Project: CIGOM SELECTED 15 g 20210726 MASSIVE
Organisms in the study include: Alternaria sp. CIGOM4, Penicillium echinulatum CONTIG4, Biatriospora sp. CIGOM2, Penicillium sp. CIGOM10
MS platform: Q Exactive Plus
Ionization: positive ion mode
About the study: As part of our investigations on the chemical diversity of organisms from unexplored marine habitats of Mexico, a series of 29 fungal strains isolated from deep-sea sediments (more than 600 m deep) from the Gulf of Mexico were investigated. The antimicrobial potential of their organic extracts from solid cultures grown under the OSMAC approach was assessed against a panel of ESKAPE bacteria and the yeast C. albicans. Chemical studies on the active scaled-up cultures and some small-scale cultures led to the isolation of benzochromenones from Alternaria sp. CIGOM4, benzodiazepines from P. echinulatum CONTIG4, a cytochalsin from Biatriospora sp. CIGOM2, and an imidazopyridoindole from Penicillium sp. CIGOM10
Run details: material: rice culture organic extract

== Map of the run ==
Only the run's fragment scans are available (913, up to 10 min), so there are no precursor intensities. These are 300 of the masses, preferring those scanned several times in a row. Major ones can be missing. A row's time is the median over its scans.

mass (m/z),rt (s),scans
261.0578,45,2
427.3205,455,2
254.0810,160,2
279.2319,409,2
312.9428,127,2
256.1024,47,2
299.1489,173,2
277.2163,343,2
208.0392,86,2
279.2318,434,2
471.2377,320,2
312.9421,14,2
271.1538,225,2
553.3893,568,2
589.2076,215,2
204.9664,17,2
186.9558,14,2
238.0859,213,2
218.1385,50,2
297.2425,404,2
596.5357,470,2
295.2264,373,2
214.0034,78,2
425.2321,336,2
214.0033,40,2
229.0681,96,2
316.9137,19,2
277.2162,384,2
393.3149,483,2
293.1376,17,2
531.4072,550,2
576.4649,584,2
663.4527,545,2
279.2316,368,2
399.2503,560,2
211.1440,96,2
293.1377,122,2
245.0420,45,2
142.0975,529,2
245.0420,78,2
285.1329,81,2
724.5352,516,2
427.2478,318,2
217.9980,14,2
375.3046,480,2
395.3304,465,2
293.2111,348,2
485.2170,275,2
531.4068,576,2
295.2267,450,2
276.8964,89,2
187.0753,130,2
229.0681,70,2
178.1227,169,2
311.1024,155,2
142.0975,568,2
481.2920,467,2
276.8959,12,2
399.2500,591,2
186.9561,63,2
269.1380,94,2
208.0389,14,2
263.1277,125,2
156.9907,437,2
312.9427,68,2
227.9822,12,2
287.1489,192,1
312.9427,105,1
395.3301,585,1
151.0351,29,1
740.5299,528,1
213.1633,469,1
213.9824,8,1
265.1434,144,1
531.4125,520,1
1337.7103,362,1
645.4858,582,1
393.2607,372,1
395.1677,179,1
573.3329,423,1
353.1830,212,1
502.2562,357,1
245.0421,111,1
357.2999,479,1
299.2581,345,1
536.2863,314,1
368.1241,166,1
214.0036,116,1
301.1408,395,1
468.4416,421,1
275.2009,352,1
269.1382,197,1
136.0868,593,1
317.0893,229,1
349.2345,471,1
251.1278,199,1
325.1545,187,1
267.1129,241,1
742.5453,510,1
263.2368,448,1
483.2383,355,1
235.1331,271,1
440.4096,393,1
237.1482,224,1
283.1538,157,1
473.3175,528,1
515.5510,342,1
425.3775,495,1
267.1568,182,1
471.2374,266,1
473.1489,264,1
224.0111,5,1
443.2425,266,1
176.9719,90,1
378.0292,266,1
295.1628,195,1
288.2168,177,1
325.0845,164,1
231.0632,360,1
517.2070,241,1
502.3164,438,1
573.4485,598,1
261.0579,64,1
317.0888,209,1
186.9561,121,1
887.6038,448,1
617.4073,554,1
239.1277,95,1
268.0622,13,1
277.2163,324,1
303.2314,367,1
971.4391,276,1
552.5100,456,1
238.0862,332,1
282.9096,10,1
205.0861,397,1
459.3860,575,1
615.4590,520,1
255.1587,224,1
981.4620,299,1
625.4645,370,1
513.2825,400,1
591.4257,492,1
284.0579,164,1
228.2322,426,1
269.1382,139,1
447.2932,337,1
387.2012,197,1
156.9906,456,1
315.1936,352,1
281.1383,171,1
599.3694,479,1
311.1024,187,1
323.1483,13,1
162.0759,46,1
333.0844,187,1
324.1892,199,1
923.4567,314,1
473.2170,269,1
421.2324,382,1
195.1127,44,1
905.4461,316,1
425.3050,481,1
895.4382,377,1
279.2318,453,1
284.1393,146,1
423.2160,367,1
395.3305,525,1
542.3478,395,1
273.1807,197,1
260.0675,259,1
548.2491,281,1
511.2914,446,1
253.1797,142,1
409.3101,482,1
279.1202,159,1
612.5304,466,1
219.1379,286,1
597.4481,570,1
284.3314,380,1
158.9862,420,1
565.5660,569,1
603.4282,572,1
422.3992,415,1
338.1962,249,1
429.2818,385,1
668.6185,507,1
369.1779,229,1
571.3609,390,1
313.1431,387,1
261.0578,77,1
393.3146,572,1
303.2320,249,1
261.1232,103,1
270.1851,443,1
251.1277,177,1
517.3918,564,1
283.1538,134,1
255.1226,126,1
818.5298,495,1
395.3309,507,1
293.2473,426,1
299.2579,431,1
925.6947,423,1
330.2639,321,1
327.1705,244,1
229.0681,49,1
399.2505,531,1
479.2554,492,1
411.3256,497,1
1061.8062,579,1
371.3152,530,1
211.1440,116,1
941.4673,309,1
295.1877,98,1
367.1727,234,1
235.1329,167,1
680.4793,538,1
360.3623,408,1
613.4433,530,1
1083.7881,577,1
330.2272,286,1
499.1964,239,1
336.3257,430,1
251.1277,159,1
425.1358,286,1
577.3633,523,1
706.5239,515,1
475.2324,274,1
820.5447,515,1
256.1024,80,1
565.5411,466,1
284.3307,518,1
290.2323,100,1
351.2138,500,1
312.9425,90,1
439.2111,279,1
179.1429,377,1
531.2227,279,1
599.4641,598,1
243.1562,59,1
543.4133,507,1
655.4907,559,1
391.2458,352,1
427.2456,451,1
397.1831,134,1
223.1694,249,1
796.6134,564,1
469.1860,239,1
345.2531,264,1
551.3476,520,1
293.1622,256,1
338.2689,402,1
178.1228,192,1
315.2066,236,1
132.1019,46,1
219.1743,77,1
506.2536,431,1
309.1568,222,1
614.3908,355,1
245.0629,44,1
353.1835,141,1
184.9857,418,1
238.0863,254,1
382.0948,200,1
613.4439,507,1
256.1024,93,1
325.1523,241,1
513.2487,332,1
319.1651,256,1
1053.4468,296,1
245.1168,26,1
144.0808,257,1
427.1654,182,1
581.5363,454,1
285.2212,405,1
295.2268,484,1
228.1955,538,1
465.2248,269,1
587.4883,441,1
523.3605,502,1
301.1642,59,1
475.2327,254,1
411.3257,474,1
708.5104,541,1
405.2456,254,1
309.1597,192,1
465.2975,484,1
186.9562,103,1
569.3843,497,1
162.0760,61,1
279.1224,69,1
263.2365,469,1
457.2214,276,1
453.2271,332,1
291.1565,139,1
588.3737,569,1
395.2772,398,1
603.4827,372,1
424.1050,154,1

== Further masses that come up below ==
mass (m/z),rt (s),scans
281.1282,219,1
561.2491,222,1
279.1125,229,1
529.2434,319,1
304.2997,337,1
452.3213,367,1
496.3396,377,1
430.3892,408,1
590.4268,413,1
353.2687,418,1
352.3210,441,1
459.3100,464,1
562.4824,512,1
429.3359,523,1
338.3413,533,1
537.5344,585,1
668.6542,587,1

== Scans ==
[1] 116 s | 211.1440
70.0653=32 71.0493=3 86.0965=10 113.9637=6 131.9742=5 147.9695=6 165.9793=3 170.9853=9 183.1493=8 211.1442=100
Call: [M+H]+ of C11H18N2O2; a weak lead is Cyclo(proline-leucine), CC(C)CC1NC(=O)C2CCCN2C1=O or something close to it. Class: Carboxylic acids and derivatives.
Peak formulas, by exact mass:
- 70.0653 C4H8N+
- 71.0493 C4H7O+
- 86.0965 C5H12N+
- 183.1493 C10H19N2O+ (CO lost)
- 211.1442 C11H19N2O2+ precursor

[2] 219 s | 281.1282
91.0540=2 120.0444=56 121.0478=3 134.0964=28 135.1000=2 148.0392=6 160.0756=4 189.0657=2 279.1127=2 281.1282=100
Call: cyclopeptine, C17H16N2O2, [M+H]+, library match (level 2). SMILES c1cccc(CC2C(=O)Nc3ccccc3C(=O)N2C)c1. (Organoheterocyclic compounds > Benzodiazepines).
Peak formulas, by exact mass:
- 91.0540 C7H7+ benzyl/tropylium
- 120.0444 C7H6NO+
- 134.0964 C9H12N+
- 148.0392 C8H6NO2+
- 160.0756 C10H10NO+
- 189.0657 C10H9N2O2+ (C7H8 lost)
- 281.1282 C17H17N2O2+ precursor

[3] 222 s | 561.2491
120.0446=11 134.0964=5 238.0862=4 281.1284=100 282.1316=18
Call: Appears at about the same time as scan 2, and the two masses fit one molecule, C17H16N2O2, as [M+H]+ there and [2M+H]+ here. [2M+H]+ of C17H16N2O2, probably cyclopeptine, CN1C(=O)c2ccccc2NC(=O)C1Cc1ccccc1. This ion alone may not settle the call.
Peak formulas, by exact mass:
- 120.0446 C7H6NO+
- 134.0964 C9H12N+
- 281.1284 C17H17N2O2+

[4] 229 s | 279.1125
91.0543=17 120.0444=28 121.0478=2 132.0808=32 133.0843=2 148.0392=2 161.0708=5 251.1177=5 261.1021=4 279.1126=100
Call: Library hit: 3-benzylidene-4-methyl-1H-1,4-benzodiazepine-2,5-dione; C17H14N2O2; [M+H]+; CN1C(=O)c2ccccc2NC(=O)C1=Cc1ccccc1. Compound class: Organoheterocyclic compounds / Benzodiazepines.
Peak formulas, by exact mass:
- 91.0543 C7H7+ benzyl/tropylium
- 120.0444 C7H6NO+
- 132.0808 C9H10N+
- 148.0392 C8H6NO2+
- 161.0708 C9H9N2O+
- 251.1177 C16H15N2O+ (CO lost)
- 261.1021 C17H13N2O+ (H2O lost)
- 279.1126 C17H15N2O2+ precursor

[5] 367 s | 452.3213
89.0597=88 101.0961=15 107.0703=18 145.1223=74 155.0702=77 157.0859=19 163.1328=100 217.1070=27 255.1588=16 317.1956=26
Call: [M+NH4]+ of C22H42O8, probably Bis[2-(2-butoxyethoxy)ethyl] hexandioate, CCCCOCCOCCOC(=O)CCCCC(=O)OCCOCCOCCCC.
Ranked candidates for C22H42O8 [M+NH4]+:
- 71% Bis[2-(2-butoxyethoxy)ethyl] hexandioate, CCCCOCCOCCOC(=O)CCCCC(=O)OCCOCCOCCCC
- 3% bis[2-(2-butoxyethoxy)ethyl] 2-propylpropanedioate, CCCCOCCOCCOC(=O)C(CCC)C(=O)OCCOCCOCCCC
- 26% none of these
Peak formulas, by exact mass:
- 89.0597 C4H9O2+
- 101.0961 C6H13O+
- 107.0703 C4H11O3+
- 145.1223 C8H17O2+
- 155.0702 C8H11O3+
- 157.0859 C8H13O3+
- 163.1328 C8H19O3+
- 217.1070 C10H17O5+

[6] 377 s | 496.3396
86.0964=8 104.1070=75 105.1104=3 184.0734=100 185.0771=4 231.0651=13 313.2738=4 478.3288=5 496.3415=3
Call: lysophosphatidylcholine; LPC 16:0; C24H50NO7P; [M+H]+. Branching and the place of the chain on the backbone are not determined.
Peak formulas, by exact mass:
- 86.0964 C5H12N+
- 104.1070 C5H14NO+
- 184.0734 C5H15NO4P+
- 478.3288 C24H49NO6P+ (H2O lost)
- 496.3415 C24H51NO7P+ precursor

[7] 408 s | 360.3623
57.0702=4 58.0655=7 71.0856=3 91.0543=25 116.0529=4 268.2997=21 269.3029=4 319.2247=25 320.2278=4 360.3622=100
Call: [M]+ of C25H46N; a weak lead is Cetalkonium, CCCCCCCCCCCCCCCC[N+](C)(C)Cc1ccccc1 or something close to it. Class: Benzene and substituted derivatives.
Peak formulas, by exact mass:
- 57.0702 C4H9+
- 58.0655 C3H8N+
- 71.0856 C5H11+
- 91.0543 C7H7+
- 268.2997 C18H38N+ (C7H8 lost)
- 360.3622 C25H46N+ precursor

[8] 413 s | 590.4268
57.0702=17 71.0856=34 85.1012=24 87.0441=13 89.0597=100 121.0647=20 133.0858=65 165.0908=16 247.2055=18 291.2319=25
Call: [M+NH4]+ of C31H56O9; a weak lead is CCCCCCCCCc1ccc(OCCOCCOCCOCCOCCOCCOCCOCCO)cc1 or something close to it. Class: Phenol ethers.
Ranked candidates for C31H56O9 [M+NH4]+:
- 42% CCCCCCCCCc1ccc(OCCOCCOCCOCCOCCOCCOCCOCCO)cc1
- 7% CCCCCCC(C)(C)c1ccc(OCCOCCOCCOCCOCCOCCOCCOCCO)cc1
- 3% CCC(C)CCC(CC)c1ccc(OCCOCCOCCOCCOCCOCCOCCOCCO)cc1
- 48% none of these
Peak formulas, by exact mass:
- 57.0702 C4H9+
- 71.0856 C5H11+
- 85.1012 C6H13+
- 87.0441 C4H7O2+
- 121.0647 C8H9O+
- 165.0908 C10H13O2+
- 247.2055 C17H27O+
- 291.2319 C19H31O2+

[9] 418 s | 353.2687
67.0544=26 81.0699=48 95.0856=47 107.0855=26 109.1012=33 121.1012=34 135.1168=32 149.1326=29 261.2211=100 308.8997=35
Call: Lipid MG 18:3 (C21H36O4, [M+H]+); chains and positions are not fixed.
Peak formulas, by exact mass:
- 67.0544 C5H7+
- 81.0699 C6H9+
- 95.0856 C7H11+
- 107.0855 C8H11+
- 109.1012 C8H13+
- 121.1012 C9H13+
- 135.1168 C10H15+
- 149.1326 C11H17+
- 261.2211 C18H29O+ (C3H8O3 lost)

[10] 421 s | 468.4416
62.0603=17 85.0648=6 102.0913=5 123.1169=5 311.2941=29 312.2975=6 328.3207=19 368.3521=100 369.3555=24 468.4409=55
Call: [M+H]+ of C29H57NO3; probably CCCCCCCCCCCCCCCCCC(=O)OCCN1C(C)(C)CC(O)CC1(C)C or a near isomer.
Peak formulas, by exact mass:
- 62.0603 C2H8NO+
- 85.0648 C5H9O+
- 102.0913 C5H12NO+
- 123.1169 C9H15+
- 311.2941 C20H39O2+
- 328.3207 C20H42NO2+
- 368.3521 C23H46NO2+
- 468.4409 C29H58NO3+ precursor

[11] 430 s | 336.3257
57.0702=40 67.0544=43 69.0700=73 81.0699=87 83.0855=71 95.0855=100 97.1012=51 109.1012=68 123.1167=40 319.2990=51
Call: Tentatively the lipid FA 22:2 amide (C22H41NO, [M+H]+).
Peak formulas, by exact mass:
- 57.0702 C4H9+
- 67.0544 C5H7+
- 69.0700 C5H9+
- 81.0699 C6H9+
- 83.0855 C6H11+
- 95.0855 C7H11+
- 97.1012 C7H13+
- 109.1012 C8H13+
- 123.1167 C9H15+
- 319.2990 C22H39O+ (NH3 lost)

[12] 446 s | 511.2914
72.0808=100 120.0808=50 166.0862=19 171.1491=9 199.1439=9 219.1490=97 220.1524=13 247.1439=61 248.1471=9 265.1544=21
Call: [M+H]+ of C28H38N4O5; a weak lead is Bilaid A, CC(C)C(NC(=O)C(N)Cc1ccccc1)C(=O)NC(C(=O)NC(Cc1ccccc1)C(=O)O)C(C)C or something close to it.
Ranked candidates for C28H38N4O5 [M+H]+:
- 42% Bilaid A, CC(C)C(NC(=O)C(N)Cc1ccccc1)C(=O)NC(C(=O)NC(Cc1ccccc1)C(=O)O)C(C)C
- 58% none of these
Peak formulas, by exact mass:
- 72.0808 C4H10N+
- 120.0808 C8H10N+
- 166.0862 C9H12NO2+
- 171.1491 C9H19N2O+
- 199.1439 C10H19N2O2+
- 219.1490 C13H19N2O+
- 247.1439 C14H19N2O2+
- 265.1544 C14H21N2O3+

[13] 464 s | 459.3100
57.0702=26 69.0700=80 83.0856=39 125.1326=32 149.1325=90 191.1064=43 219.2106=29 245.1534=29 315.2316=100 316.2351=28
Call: [M+H]+ of C28H42O5; a weak lead is Chaxine B, CC(C)C(C)C=CC(C)C1CCC2C(=CC(=O)OC3(C)CCC(O)CC3=O)C(=O)CCC21C or something close to it. Class: Prenol lipids.
Ranked candidates for C28H42O5 [M+H]+:
- 41% Chaxine B, CC(C)C(C)C=CC(C)C1CCC2C(=CC(=O)OC3(C)CCC(O)CC3=O)C(=O)CCC21C
- 16% CC(C)C(C)C=CC(C)C1CCC2C(=CC(=O)OC3CCC(C)(O)C(=O)C3)C(=O)CCC21C
- 43% none of these
Peak formulas, by exact mass:
- 57.0702 C4H9+
- 69.0700 C5H9+
- 83.0856 C6H11+
- 125.1326 C9H17+
- 149.1325 C11H17+
- 191.1064 C12H15O2+
- 219.2106 C16H27+
- 245.1534 C16H21O2+
- 315.2316 C21H31O2+

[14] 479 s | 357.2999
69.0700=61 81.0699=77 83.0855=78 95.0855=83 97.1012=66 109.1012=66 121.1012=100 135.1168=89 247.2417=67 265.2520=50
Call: Tentatively the lipid MG 18:1 (C21H40O4, [M+H]+).
Peak formulas, by exact mass:
- 69.0700 C5H9+
- 81.0699 C6H9+
- 83.0855 C6H11+
- 95.0855 C7H11+
- 97.1012 C7H13+
- 109.1012 C8H13+
- 121.1012 C9H13+
- 135.1168 C10H15+
- 247.2417 C18H31+
- 265.2520 C18H33O+ (C3H8O3 lost)

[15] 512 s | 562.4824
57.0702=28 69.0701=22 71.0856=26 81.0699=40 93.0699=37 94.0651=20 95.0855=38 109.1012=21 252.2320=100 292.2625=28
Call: Tentatively the lipid Cer 35:4;O3 (C35H63NO4, [M+H]+).
Peak formulas, by exact mass:
- 57.0702 C4H9+
- 69.0701 C5H9+
- 71.0856 C5H11+
- 81.0699 C6H9+
- 93.0699 C7H9+
- 94.0651 C6H8N+
- 95.0855 C7H11+
- 109.1012 C8H13+
- 252.2320 C16H30NO+

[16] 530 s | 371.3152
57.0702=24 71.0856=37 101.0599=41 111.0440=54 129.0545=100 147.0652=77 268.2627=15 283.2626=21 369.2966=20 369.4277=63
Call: [M+H]+ of C22H42O4, probably Di(2-ethylhexyl) adipate, CCCCC(CC)COC(=O)CCCCC(=O)OCC(CC)CCCC.
Ranked candidates for C22H42O4 [M+H]+:
- 85% Di(2-ethylhexyl) adipate, CCCCC(CC)COC(=O)CCCCC(=O)OCC(CC)CCCC
- 15% none of these
Peak formulas, by exact mass:
- 57.0702 C4H9+
- 71.0856 C5H11+
- 101.0599 C5H9O2+
- 111.0440 C6H7O2+
- 129.0545 C6H9O3+
- 147.0652 C6H11O4+
- 283.2626 C18H35O2+ (C4H8O2 lost)

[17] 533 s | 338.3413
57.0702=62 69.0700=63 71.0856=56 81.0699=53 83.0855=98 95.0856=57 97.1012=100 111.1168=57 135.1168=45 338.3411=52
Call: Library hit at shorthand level: FA 22:1 amide | C22H43NO | [M+H]+. Compound class: fatty acid amide.
Peak formulas, by exact mass:
- 57.0702 C4H9+
- 69.0700 C5H9+
- 71.0856 C5H11+
- 81.0699 C6H9+
- 83.0855 C6H11+
- 95.0856 C7H11+
- 97.1012 C7H13+
- 111.1168 C8H15+
- 135.1168 C10H15+
- 338.3411 C22H44NO+ precursor

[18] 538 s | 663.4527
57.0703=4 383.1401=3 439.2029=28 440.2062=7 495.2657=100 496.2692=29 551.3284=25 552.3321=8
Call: [M+H]+ of C42H63O4P, probably Tris(2,4-di-tert-butylphenyl)phosphate, CC(C)(C)c1ccc(OP(=O)(Oc2ccc(C(C)(C)C)cc2C(C)(C)C)Oc2ccc(C(C)(C)C)cc2C(C)(C)C)c(C(C)(C)C)c1. Class: Organic phosphoric acids and derivatives.
Ranked candidates for C42H63O4P [M+H]+:
- 83% Tris(2,4-di-tert-butylphenyl)phosphate, CC(C)(C)c1ccc(OP(=O)(Oc2ccc(C(C)(C)C)cc2C(C)(C)C)Oc2ccc(C(C)(C)C)cc2C(C)(C)C)c(C(C)(C)C)c1
- 17% none of these
Peak formulas, by exact mass:
- 439.2029 C26H32O4P+
- 495.2657 C30H40O4P+
- 551.3284 C34H48O4P+

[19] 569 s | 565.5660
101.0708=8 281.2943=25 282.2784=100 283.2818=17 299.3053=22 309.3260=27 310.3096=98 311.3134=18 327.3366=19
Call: [M+H]+ of C36H72N2O2; probably N-[2-(hexadecanoylamino)ethyl]octadecanamide, CCCCCCCCCCCCCCCCCC(=O)NCCNC(=O)CCCCCCCCCCCCCCC or a near isomer.
Peak formulas, by exact mass:
- 101.0708 C4H9N2O+
- 281.2943 C18H37N2+
- 282.2784 C18H36NO+
- 299.3053 C18H39N2O+
- 309.3260 C20H41N2+
- 310.3096 C20H40NO+
- 327.3366 C20H43N2O+

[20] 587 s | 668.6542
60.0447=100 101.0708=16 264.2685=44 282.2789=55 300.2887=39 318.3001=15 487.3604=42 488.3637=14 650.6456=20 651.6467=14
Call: Tentatively the lipid Cer 42:0;O3 (C42H85NO4, [M+H]+).
Peak formulas, by exact mass:
- 60.0447 C2H6NO+
- 264.2685 C18H34N+
- 282.2789 C18H36NO+
- 318.3001 C18H40NO3+
- 650.6456 C42H84NO3+ (H2O lost)

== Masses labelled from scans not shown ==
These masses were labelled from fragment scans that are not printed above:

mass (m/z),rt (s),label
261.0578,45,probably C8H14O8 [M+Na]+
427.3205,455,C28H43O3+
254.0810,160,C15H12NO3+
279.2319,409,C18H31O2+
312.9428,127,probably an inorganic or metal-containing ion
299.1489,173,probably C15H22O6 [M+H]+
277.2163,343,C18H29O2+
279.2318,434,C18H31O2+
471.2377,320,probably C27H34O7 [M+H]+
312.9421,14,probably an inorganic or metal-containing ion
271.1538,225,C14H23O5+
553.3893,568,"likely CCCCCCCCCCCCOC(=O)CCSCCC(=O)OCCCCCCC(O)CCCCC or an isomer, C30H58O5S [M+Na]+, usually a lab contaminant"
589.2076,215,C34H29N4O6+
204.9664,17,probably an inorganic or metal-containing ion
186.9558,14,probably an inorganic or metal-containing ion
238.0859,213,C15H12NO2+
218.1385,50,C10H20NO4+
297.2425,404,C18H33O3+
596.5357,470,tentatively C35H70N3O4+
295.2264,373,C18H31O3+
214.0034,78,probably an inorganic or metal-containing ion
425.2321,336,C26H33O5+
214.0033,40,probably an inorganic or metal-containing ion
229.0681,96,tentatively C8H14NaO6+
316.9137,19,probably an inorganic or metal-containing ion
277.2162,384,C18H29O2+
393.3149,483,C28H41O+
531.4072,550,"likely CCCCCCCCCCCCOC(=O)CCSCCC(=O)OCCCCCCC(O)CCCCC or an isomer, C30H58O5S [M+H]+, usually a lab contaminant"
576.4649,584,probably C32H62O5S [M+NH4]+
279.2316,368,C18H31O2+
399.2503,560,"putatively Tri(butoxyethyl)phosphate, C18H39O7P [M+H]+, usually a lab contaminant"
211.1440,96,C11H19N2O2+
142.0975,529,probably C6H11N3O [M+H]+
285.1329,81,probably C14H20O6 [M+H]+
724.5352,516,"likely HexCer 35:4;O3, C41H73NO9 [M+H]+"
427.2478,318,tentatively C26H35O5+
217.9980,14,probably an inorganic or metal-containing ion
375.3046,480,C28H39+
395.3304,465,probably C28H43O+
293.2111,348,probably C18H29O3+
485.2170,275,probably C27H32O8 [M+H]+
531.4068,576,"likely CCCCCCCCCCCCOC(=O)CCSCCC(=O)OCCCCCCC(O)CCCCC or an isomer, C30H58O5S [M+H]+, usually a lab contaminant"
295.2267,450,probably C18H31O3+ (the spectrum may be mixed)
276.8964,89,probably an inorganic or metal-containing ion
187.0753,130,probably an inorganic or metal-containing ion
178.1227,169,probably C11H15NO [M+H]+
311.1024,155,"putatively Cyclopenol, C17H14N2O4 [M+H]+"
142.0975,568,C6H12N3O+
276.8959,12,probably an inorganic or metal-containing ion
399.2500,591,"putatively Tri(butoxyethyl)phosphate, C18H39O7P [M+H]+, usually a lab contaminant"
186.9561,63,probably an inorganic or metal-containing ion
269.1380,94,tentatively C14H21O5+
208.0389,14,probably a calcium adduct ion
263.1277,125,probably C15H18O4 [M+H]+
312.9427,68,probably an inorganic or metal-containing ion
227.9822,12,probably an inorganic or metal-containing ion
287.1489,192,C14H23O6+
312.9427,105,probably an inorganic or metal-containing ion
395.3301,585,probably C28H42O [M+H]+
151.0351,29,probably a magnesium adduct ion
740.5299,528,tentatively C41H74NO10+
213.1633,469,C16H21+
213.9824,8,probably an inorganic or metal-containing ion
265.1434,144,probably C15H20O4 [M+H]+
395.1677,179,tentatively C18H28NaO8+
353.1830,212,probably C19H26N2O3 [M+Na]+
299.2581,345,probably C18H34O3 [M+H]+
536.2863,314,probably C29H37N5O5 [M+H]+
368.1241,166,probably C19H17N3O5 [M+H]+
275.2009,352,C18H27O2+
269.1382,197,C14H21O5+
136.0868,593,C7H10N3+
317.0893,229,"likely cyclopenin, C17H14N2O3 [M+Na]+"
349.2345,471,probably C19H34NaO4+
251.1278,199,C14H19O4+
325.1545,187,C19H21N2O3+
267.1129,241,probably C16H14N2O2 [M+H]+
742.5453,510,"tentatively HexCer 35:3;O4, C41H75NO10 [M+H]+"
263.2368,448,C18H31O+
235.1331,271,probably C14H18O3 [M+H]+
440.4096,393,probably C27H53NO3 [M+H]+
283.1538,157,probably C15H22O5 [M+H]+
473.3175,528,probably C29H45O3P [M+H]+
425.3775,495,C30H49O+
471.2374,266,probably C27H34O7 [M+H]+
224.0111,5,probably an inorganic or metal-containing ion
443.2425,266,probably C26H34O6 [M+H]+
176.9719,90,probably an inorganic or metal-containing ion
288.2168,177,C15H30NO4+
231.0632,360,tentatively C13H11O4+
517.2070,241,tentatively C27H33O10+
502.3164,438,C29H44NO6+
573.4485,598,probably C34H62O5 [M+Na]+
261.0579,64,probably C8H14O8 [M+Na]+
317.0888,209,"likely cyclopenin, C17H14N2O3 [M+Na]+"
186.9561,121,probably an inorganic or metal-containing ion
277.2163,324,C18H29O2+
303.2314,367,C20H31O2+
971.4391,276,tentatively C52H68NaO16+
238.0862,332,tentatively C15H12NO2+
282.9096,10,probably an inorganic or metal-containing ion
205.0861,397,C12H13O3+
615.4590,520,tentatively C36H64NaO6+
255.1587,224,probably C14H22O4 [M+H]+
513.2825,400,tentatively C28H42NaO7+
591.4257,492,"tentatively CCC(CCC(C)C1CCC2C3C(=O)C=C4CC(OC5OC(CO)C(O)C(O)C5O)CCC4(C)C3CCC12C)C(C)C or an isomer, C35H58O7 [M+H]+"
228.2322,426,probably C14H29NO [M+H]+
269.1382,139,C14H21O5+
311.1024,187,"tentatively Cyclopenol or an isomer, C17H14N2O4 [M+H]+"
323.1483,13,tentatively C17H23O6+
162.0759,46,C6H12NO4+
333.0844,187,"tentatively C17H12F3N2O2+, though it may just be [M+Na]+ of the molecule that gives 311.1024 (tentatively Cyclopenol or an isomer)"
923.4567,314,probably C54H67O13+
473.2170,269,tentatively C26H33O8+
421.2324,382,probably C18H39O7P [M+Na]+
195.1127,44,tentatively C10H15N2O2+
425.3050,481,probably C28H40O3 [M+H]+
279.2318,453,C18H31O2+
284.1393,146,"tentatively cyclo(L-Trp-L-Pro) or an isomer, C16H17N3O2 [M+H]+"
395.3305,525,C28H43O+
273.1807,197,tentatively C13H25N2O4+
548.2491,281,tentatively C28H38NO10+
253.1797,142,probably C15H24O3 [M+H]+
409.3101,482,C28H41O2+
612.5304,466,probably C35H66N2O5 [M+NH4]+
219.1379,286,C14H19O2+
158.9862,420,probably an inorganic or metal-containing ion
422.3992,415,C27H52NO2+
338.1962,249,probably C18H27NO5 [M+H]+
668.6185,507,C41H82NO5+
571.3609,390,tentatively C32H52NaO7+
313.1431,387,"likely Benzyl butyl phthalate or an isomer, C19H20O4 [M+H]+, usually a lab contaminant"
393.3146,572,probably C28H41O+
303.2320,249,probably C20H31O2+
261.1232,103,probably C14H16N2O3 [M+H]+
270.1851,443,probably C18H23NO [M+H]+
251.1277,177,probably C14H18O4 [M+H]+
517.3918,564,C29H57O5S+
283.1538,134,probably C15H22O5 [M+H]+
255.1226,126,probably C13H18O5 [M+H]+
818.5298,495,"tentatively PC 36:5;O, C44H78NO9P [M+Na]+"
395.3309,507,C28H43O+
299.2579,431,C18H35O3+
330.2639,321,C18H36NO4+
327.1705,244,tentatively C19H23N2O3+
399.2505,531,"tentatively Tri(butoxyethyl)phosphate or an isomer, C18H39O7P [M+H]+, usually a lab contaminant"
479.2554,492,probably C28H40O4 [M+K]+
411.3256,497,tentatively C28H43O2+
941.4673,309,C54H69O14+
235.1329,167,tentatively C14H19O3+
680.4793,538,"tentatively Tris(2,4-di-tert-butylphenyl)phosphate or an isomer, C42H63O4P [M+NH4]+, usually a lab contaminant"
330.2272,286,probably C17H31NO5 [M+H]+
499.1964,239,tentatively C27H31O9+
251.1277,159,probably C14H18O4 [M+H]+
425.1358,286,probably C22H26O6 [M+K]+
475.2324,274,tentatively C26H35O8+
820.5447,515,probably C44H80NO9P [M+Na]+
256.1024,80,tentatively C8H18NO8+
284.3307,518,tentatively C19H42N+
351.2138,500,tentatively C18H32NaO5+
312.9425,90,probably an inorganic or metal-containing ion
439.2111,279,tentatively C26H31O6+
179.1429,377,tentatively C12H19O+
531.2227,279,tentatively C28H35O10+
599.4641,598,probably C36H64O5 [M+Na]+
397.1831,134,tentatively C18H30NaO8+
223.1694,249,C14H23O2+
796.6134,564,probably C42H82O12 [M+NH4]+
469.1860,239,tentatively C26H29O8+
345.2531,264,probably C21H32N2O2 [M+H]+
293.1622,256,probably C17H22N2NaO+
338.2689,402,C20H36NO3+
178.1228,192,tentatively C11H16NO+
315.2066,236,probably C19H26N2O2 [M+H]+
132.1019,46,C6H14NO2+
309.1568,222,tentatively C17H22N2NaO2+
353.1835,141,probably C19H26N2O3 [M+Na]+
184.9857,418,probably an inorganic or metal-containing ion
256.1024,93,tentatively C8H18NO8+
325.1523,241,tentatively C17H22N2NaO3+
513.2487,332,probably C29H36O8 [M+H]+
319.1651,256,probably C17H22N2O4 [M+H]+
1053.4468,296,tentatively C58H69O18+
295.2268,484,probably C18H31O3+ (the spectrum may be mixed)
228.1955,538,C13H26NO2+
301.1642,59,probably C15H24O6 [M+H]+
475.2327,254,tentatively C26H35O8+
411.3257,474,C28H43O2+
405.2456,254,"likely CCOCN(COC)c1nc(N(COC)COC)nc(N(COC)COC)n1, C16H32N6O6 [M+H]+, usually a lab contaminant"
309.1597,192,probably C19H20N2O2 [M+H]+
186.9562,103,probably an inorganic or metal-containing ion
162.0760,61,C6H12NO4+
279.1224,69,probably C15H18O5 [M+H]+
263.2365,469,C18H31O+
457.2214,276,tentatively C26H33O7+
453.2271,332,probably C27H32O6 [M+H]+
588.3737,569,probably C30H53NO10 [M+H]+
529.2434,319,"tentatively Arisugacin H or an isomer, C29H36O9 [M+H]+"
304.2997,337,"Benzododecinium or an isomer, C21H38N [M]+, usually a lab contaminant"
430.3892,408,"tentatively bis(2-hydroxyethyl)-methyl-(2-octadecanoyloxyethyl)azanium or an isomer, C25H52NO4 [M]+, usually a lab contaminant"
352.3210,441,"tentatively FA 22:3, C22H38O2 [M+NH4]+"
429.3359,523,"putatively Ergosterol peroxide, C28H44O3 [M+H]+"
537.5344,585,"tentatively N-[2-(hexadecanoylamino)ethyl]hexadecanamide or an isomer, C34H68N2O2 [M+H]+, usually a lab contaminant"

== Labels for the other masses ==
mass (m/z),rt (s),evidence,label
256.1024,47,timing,probably [M+NH4]+ of the molecule that gives 261.0578 (C8H14O8)
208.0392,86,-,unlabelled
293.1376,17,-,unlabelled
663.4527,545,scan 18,"likely Tris(2,4-di-tert-butylphenyl)phosphate, C42H63O4P [M+H]+, usually a lab contaminant"
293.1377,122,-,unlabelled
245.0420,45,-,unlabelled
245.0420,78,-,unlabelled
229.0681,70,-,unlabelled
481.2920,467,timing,probably [M+Na]+ of the molecule that gives 459.3100 (tentatively Chaxine B or an isomer)
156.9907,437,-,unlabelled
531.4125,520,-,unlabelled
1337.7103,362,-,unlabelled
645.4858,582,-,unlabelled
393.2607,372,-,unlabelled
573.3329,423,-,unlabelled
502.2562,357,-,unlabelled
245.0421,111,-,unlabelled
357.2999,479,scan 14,"tentatively MG 18:1, C21H40O4 [M+H]+"
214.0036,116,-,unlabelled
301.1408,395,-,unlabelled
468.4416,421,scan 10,"likely CCCCCCCCCCCCCCCCCC(=O)OCCN1C(C)(C)CC(O)CC1(C)C or an isomer, C29H57NO3 [M+H]+, usually a lab contaminant"
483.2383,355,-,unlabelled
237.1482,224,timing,probably [M+H-H2O]+ of the molecule that gives 255.1587 (C14H22O4)
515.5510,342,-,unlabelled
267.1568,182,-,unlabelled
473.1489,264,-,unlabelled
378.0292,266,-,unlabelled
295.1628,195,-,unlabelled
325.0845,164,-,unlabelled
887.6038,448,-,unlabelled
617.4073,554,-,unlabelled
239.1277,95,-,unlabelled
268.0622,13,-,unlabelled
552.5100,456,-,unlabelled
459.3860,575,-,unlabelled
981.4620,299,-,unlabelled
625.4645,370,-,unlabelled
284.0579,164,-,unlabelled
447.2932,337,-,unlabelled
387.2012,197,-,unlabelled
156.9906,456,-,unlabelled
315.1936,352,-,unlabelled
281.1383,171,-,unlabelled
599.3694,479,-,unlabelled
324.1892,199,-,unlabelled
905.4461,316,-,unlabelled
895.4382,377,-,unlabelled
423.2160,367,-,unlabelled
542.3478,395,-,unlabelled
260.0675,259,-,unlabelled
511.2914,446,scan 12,"tentatively Bilaid A or an isomer, C28H38N4O5 [M+H]+"
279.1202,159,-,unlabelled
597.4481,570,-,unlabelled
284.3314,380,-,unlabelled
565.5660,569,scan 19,"likely N-[2-(hexadecanoylamino)ethyl]octadecanamide or an isomer, C36H72N2O2 [M+H]+, usually a lab contaminant"
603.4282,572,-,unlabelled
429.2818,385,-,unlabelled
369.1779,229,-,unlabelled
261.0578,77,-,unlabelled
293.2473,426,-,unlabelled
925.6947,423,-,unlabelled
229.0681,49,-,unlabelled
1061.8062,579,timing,"probably [2M+H]+ of the molecule that gives 531.4068 (likely CCCCCCCCCCCCOC(=O)CCSCCC(=O)OCCCCCCC(O)CCCCC or an isomer), usually a lab contaminant"
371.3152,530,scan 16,"likely Di(2-ethylhexyl) adipate, C22H42O4 [M+H]+, usually a lab contaminant"
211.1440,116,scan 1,"tentatively Cyclo(proline-leucine) or an isomer, C11H18N2O2 [M+H]+"
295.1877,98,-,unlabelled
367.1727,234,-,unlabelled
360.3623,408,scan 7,"tentatively Cetalkonium or an isomer, C25H46N [M]+, usually a lab contaminant"
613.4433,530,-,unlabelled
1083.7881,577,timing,"probably [2M+Na]+ of the molecule that gives 531.4068 (likely CCCCCCCCCCCCOC(=O)CCSCCC(=O)OCCCCCCC(O)CCCCC or an isomer), usually a lab contaminant"
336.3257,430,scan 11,"tentatively FA 22:2 amide, C22H41NO [M+H]+, usually a lab contaminant"
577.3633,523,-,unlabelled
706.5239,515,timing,probably [M+H-H2O]+ of the molecule that gives 724.5352 (likely HexCer 35:4;O3)
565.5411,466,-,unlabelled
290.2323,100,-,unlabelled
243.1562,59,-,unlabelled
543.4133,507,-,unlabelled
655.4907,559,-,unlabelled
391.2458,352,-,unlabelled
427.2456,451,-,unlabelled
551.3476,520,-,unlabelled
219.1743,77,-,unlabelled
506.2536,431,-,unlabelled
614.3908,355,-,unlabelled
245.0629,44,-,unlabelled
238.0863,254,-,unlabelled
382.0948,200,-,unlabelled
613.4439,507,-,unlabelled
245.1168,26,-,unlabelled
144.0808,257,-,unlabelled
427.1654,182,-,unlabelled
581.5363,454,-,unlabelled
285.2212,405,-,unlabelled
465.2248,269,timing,probably [M+Na]+ of the molecule that gives 443.2425 (C26H34O6)
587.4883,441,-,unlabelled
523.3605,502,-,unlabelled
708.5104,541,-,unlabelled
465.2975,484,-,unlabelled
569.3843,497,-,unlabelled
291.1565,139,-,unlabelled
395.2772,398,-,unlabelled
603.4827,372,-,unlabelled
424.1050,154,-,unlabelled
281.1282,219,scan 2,"putatively cyclopeptine, C17H16N2O2 [M+H]+"
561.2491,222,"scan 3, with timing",probably [2M+H]+ of the molecule that gives 281.1282 (putatively cyclopeptine)
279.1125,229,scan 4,"putatively 3-benzylidene-4-methyl-1H-1,4-benzodiazepine-2,5-dione, C17H14N2O2 [M+H]+"
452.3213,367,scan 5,"likely Bis[2-(2-butoxyethoxy)ethyl] hexandioate, C22H42O8 [M+NH4]+, usually a lab contaminant"
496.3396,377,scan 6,"LPC 16:0, C24H50NO7P [M+H]+"
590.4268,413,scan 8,"tentatively CCCCCCCCCc1ccc(OCCOCCOCCOCCOCCOCCOCCOCCO)cc1 or an isomer, C31H56O9 [M+NH4]+, usually a lab contaminant"
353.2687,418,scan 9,"MG 18:3, C21H36O4 [M+H]+"
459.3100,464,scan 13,"tentatively Chaxine B or an isomer, C28H42O5 [M+H]+"
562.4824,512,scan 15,"tentatively Cer 35:4;O3, C35H63NO4 [M+H]+"
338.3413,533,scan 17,"putatively FA 22:1 amide, C22H43NO [M+H]+, usually a lab contaminant"
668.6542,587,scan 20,"tentatively Cer 42:0;O3, C42H85NO4 [M+H]+"

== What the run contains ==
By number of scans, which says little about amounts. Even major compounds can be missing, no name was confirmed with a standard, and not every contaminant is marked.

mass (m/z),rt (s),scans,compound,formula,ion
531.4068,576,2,"likely CCCCCCCCCCCCOC(=O)CCSCCC(=O)OCCCCCCC(O)CCCCC or an isomer, usually a lab contaminant",C30H58O5S,[M+H]+
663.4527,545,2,"likely Tris(2,4-di-tert-butylphenyl)phosphate, usually a lab contaminant",C42H63O4P,[M+H]+
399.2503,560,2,"putatively Tri(butoxyethyl)phosphate, usually a lab contaminant",C18H39O7P,[M+H]+
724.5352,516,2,likely HexCer 35:4;O3,C41H73NO9,[M+H]+
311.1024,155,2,putatively Cyclopenol,C17H14N2O4,[M+H]+
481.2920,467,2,tentatively Chaxine B or an isomer,C28H42O5,probably [M+Na]+
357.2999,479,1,tentatively MG 18:1,C21H40O4,[M+H]+
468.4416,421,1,"likely CCCCCCCCCCCCCCCCCC(=O)OCCN1C(C)(C)CC(O)CC1(C)C or an isomer, usually a lab contaminant",C29H57NO3,[M+H]+
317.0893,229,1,likely cyclopenin,C17H14N2O3,[M+Na]+
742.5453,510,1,tentatively HexCer 35:3;O4,C41H75NO10,[M+H]+
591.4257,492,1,tentatively CCC(CCC(C)C1CCC2C3C(=O)C=C4CC(OC5OC(CO)C(O)C(O)C5O)CCC4(C)C3CCC12C)C(C)C or an isomer,C35H58O7,[M+H]+
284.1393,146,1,tentatively cyclo(L-Trp-L-Pro) or an isomer,C16H17N3O2,[M+H]+
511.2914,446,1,tentatively Bilaid A or an isomer,C28H38N4O5,[M+H]+
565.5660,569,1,"likely N-[2-(hexadecanoylamino)ethyl]octadecanamide or an isomer, usually a lab contaminant",C36H72N2O2,[M+H]+
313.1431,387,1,"likely Benzyl butyl phthalate or an isomer, usually a lab contaminant",C19H20O4,[M+H]+
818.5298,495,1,tentatively PC 36:5;O,C44H78NO9P,[M+Na]+
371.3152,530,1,"likely Di(2-ethylhexyl) adipate, usually a lab contaminant",C22H42O4,[M+H]+
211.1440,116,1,tentatively Cyclo(proline-leucine) or an isomer,C11H18N2O2,[M+H]+
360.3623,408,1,"tentatively Cetalkonium or an isomer, usually a lab contaminant",C25H46N,[M]+
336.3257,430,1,"tentatively FA 22:2 amide, usually a lab contaminant",C22H41NO,[M+H]+
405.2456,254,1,"likely CCOCN(COC)c1nc(N(COC)COC)nc(N(COC)COC)n1, usually a lab contaminant",C16H32N6O6,[M+H]+
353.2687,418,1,MG 18:3,C21H36O4,[M+H]+
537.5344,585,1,"tentatively N-[2-(hexadecanoylamino)ethyl]hexadecanamide or an isomer, usually a lab contaminant",C34H68N2O2,[M+H]+
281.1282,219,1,putatively cyclopeptine,C17H16N2O2,[M+H]+
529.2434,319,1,tentatively Arisugacin H or an isomer,C29H36O9,[M+H]+
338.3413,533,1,"putatively FA 22:1 amide, usually a lab contaminant",C22H43NO,[M+H]+
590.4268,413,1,"tentatively CCCCCCCCCc1ccc(OCCOCCOCCOCCOCCOCCOCCOCCO)cc1 or an isomer, usually a lab contaminant",C31H56O9,[M+NH4]+
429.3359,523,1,putatively Ergosterol peroxide,C28H44O3,[M+H]+
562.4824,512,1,tentatively Cer 35:4;O3,C35H63NO4,[M+H]+
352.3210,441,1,tentatively FA 22:3,C22H38O2,[M+NH4]+
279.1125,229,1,"putatively 3-benzylidene-4-methyl-1H-1,4-benzodiazepine-2,5-dione",C17H14N2O2,[M+H]+
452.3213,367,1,"likely Bis[2-(2-butoxyethoxy)ethyl] hexandioate, usually a lab contaminant",C22H42O8,[M+NH4]+
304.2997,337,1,"Benzododecinium or an isomer, usually a lab contaminant",C21H38N,[M]+
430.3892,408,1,"tentatively bis(2-hydroxyethyl)-methyl-(2-octadecanoyloxyethyl)azanium or an isomer, usually a lab contaminant",C25H52NO4,[M]+
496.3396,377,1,LPC 16:0,C24H50NO7P,[M+H]+
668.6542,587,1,tentatively Cer 42:0;O3,C42H85NO4,[M+H]+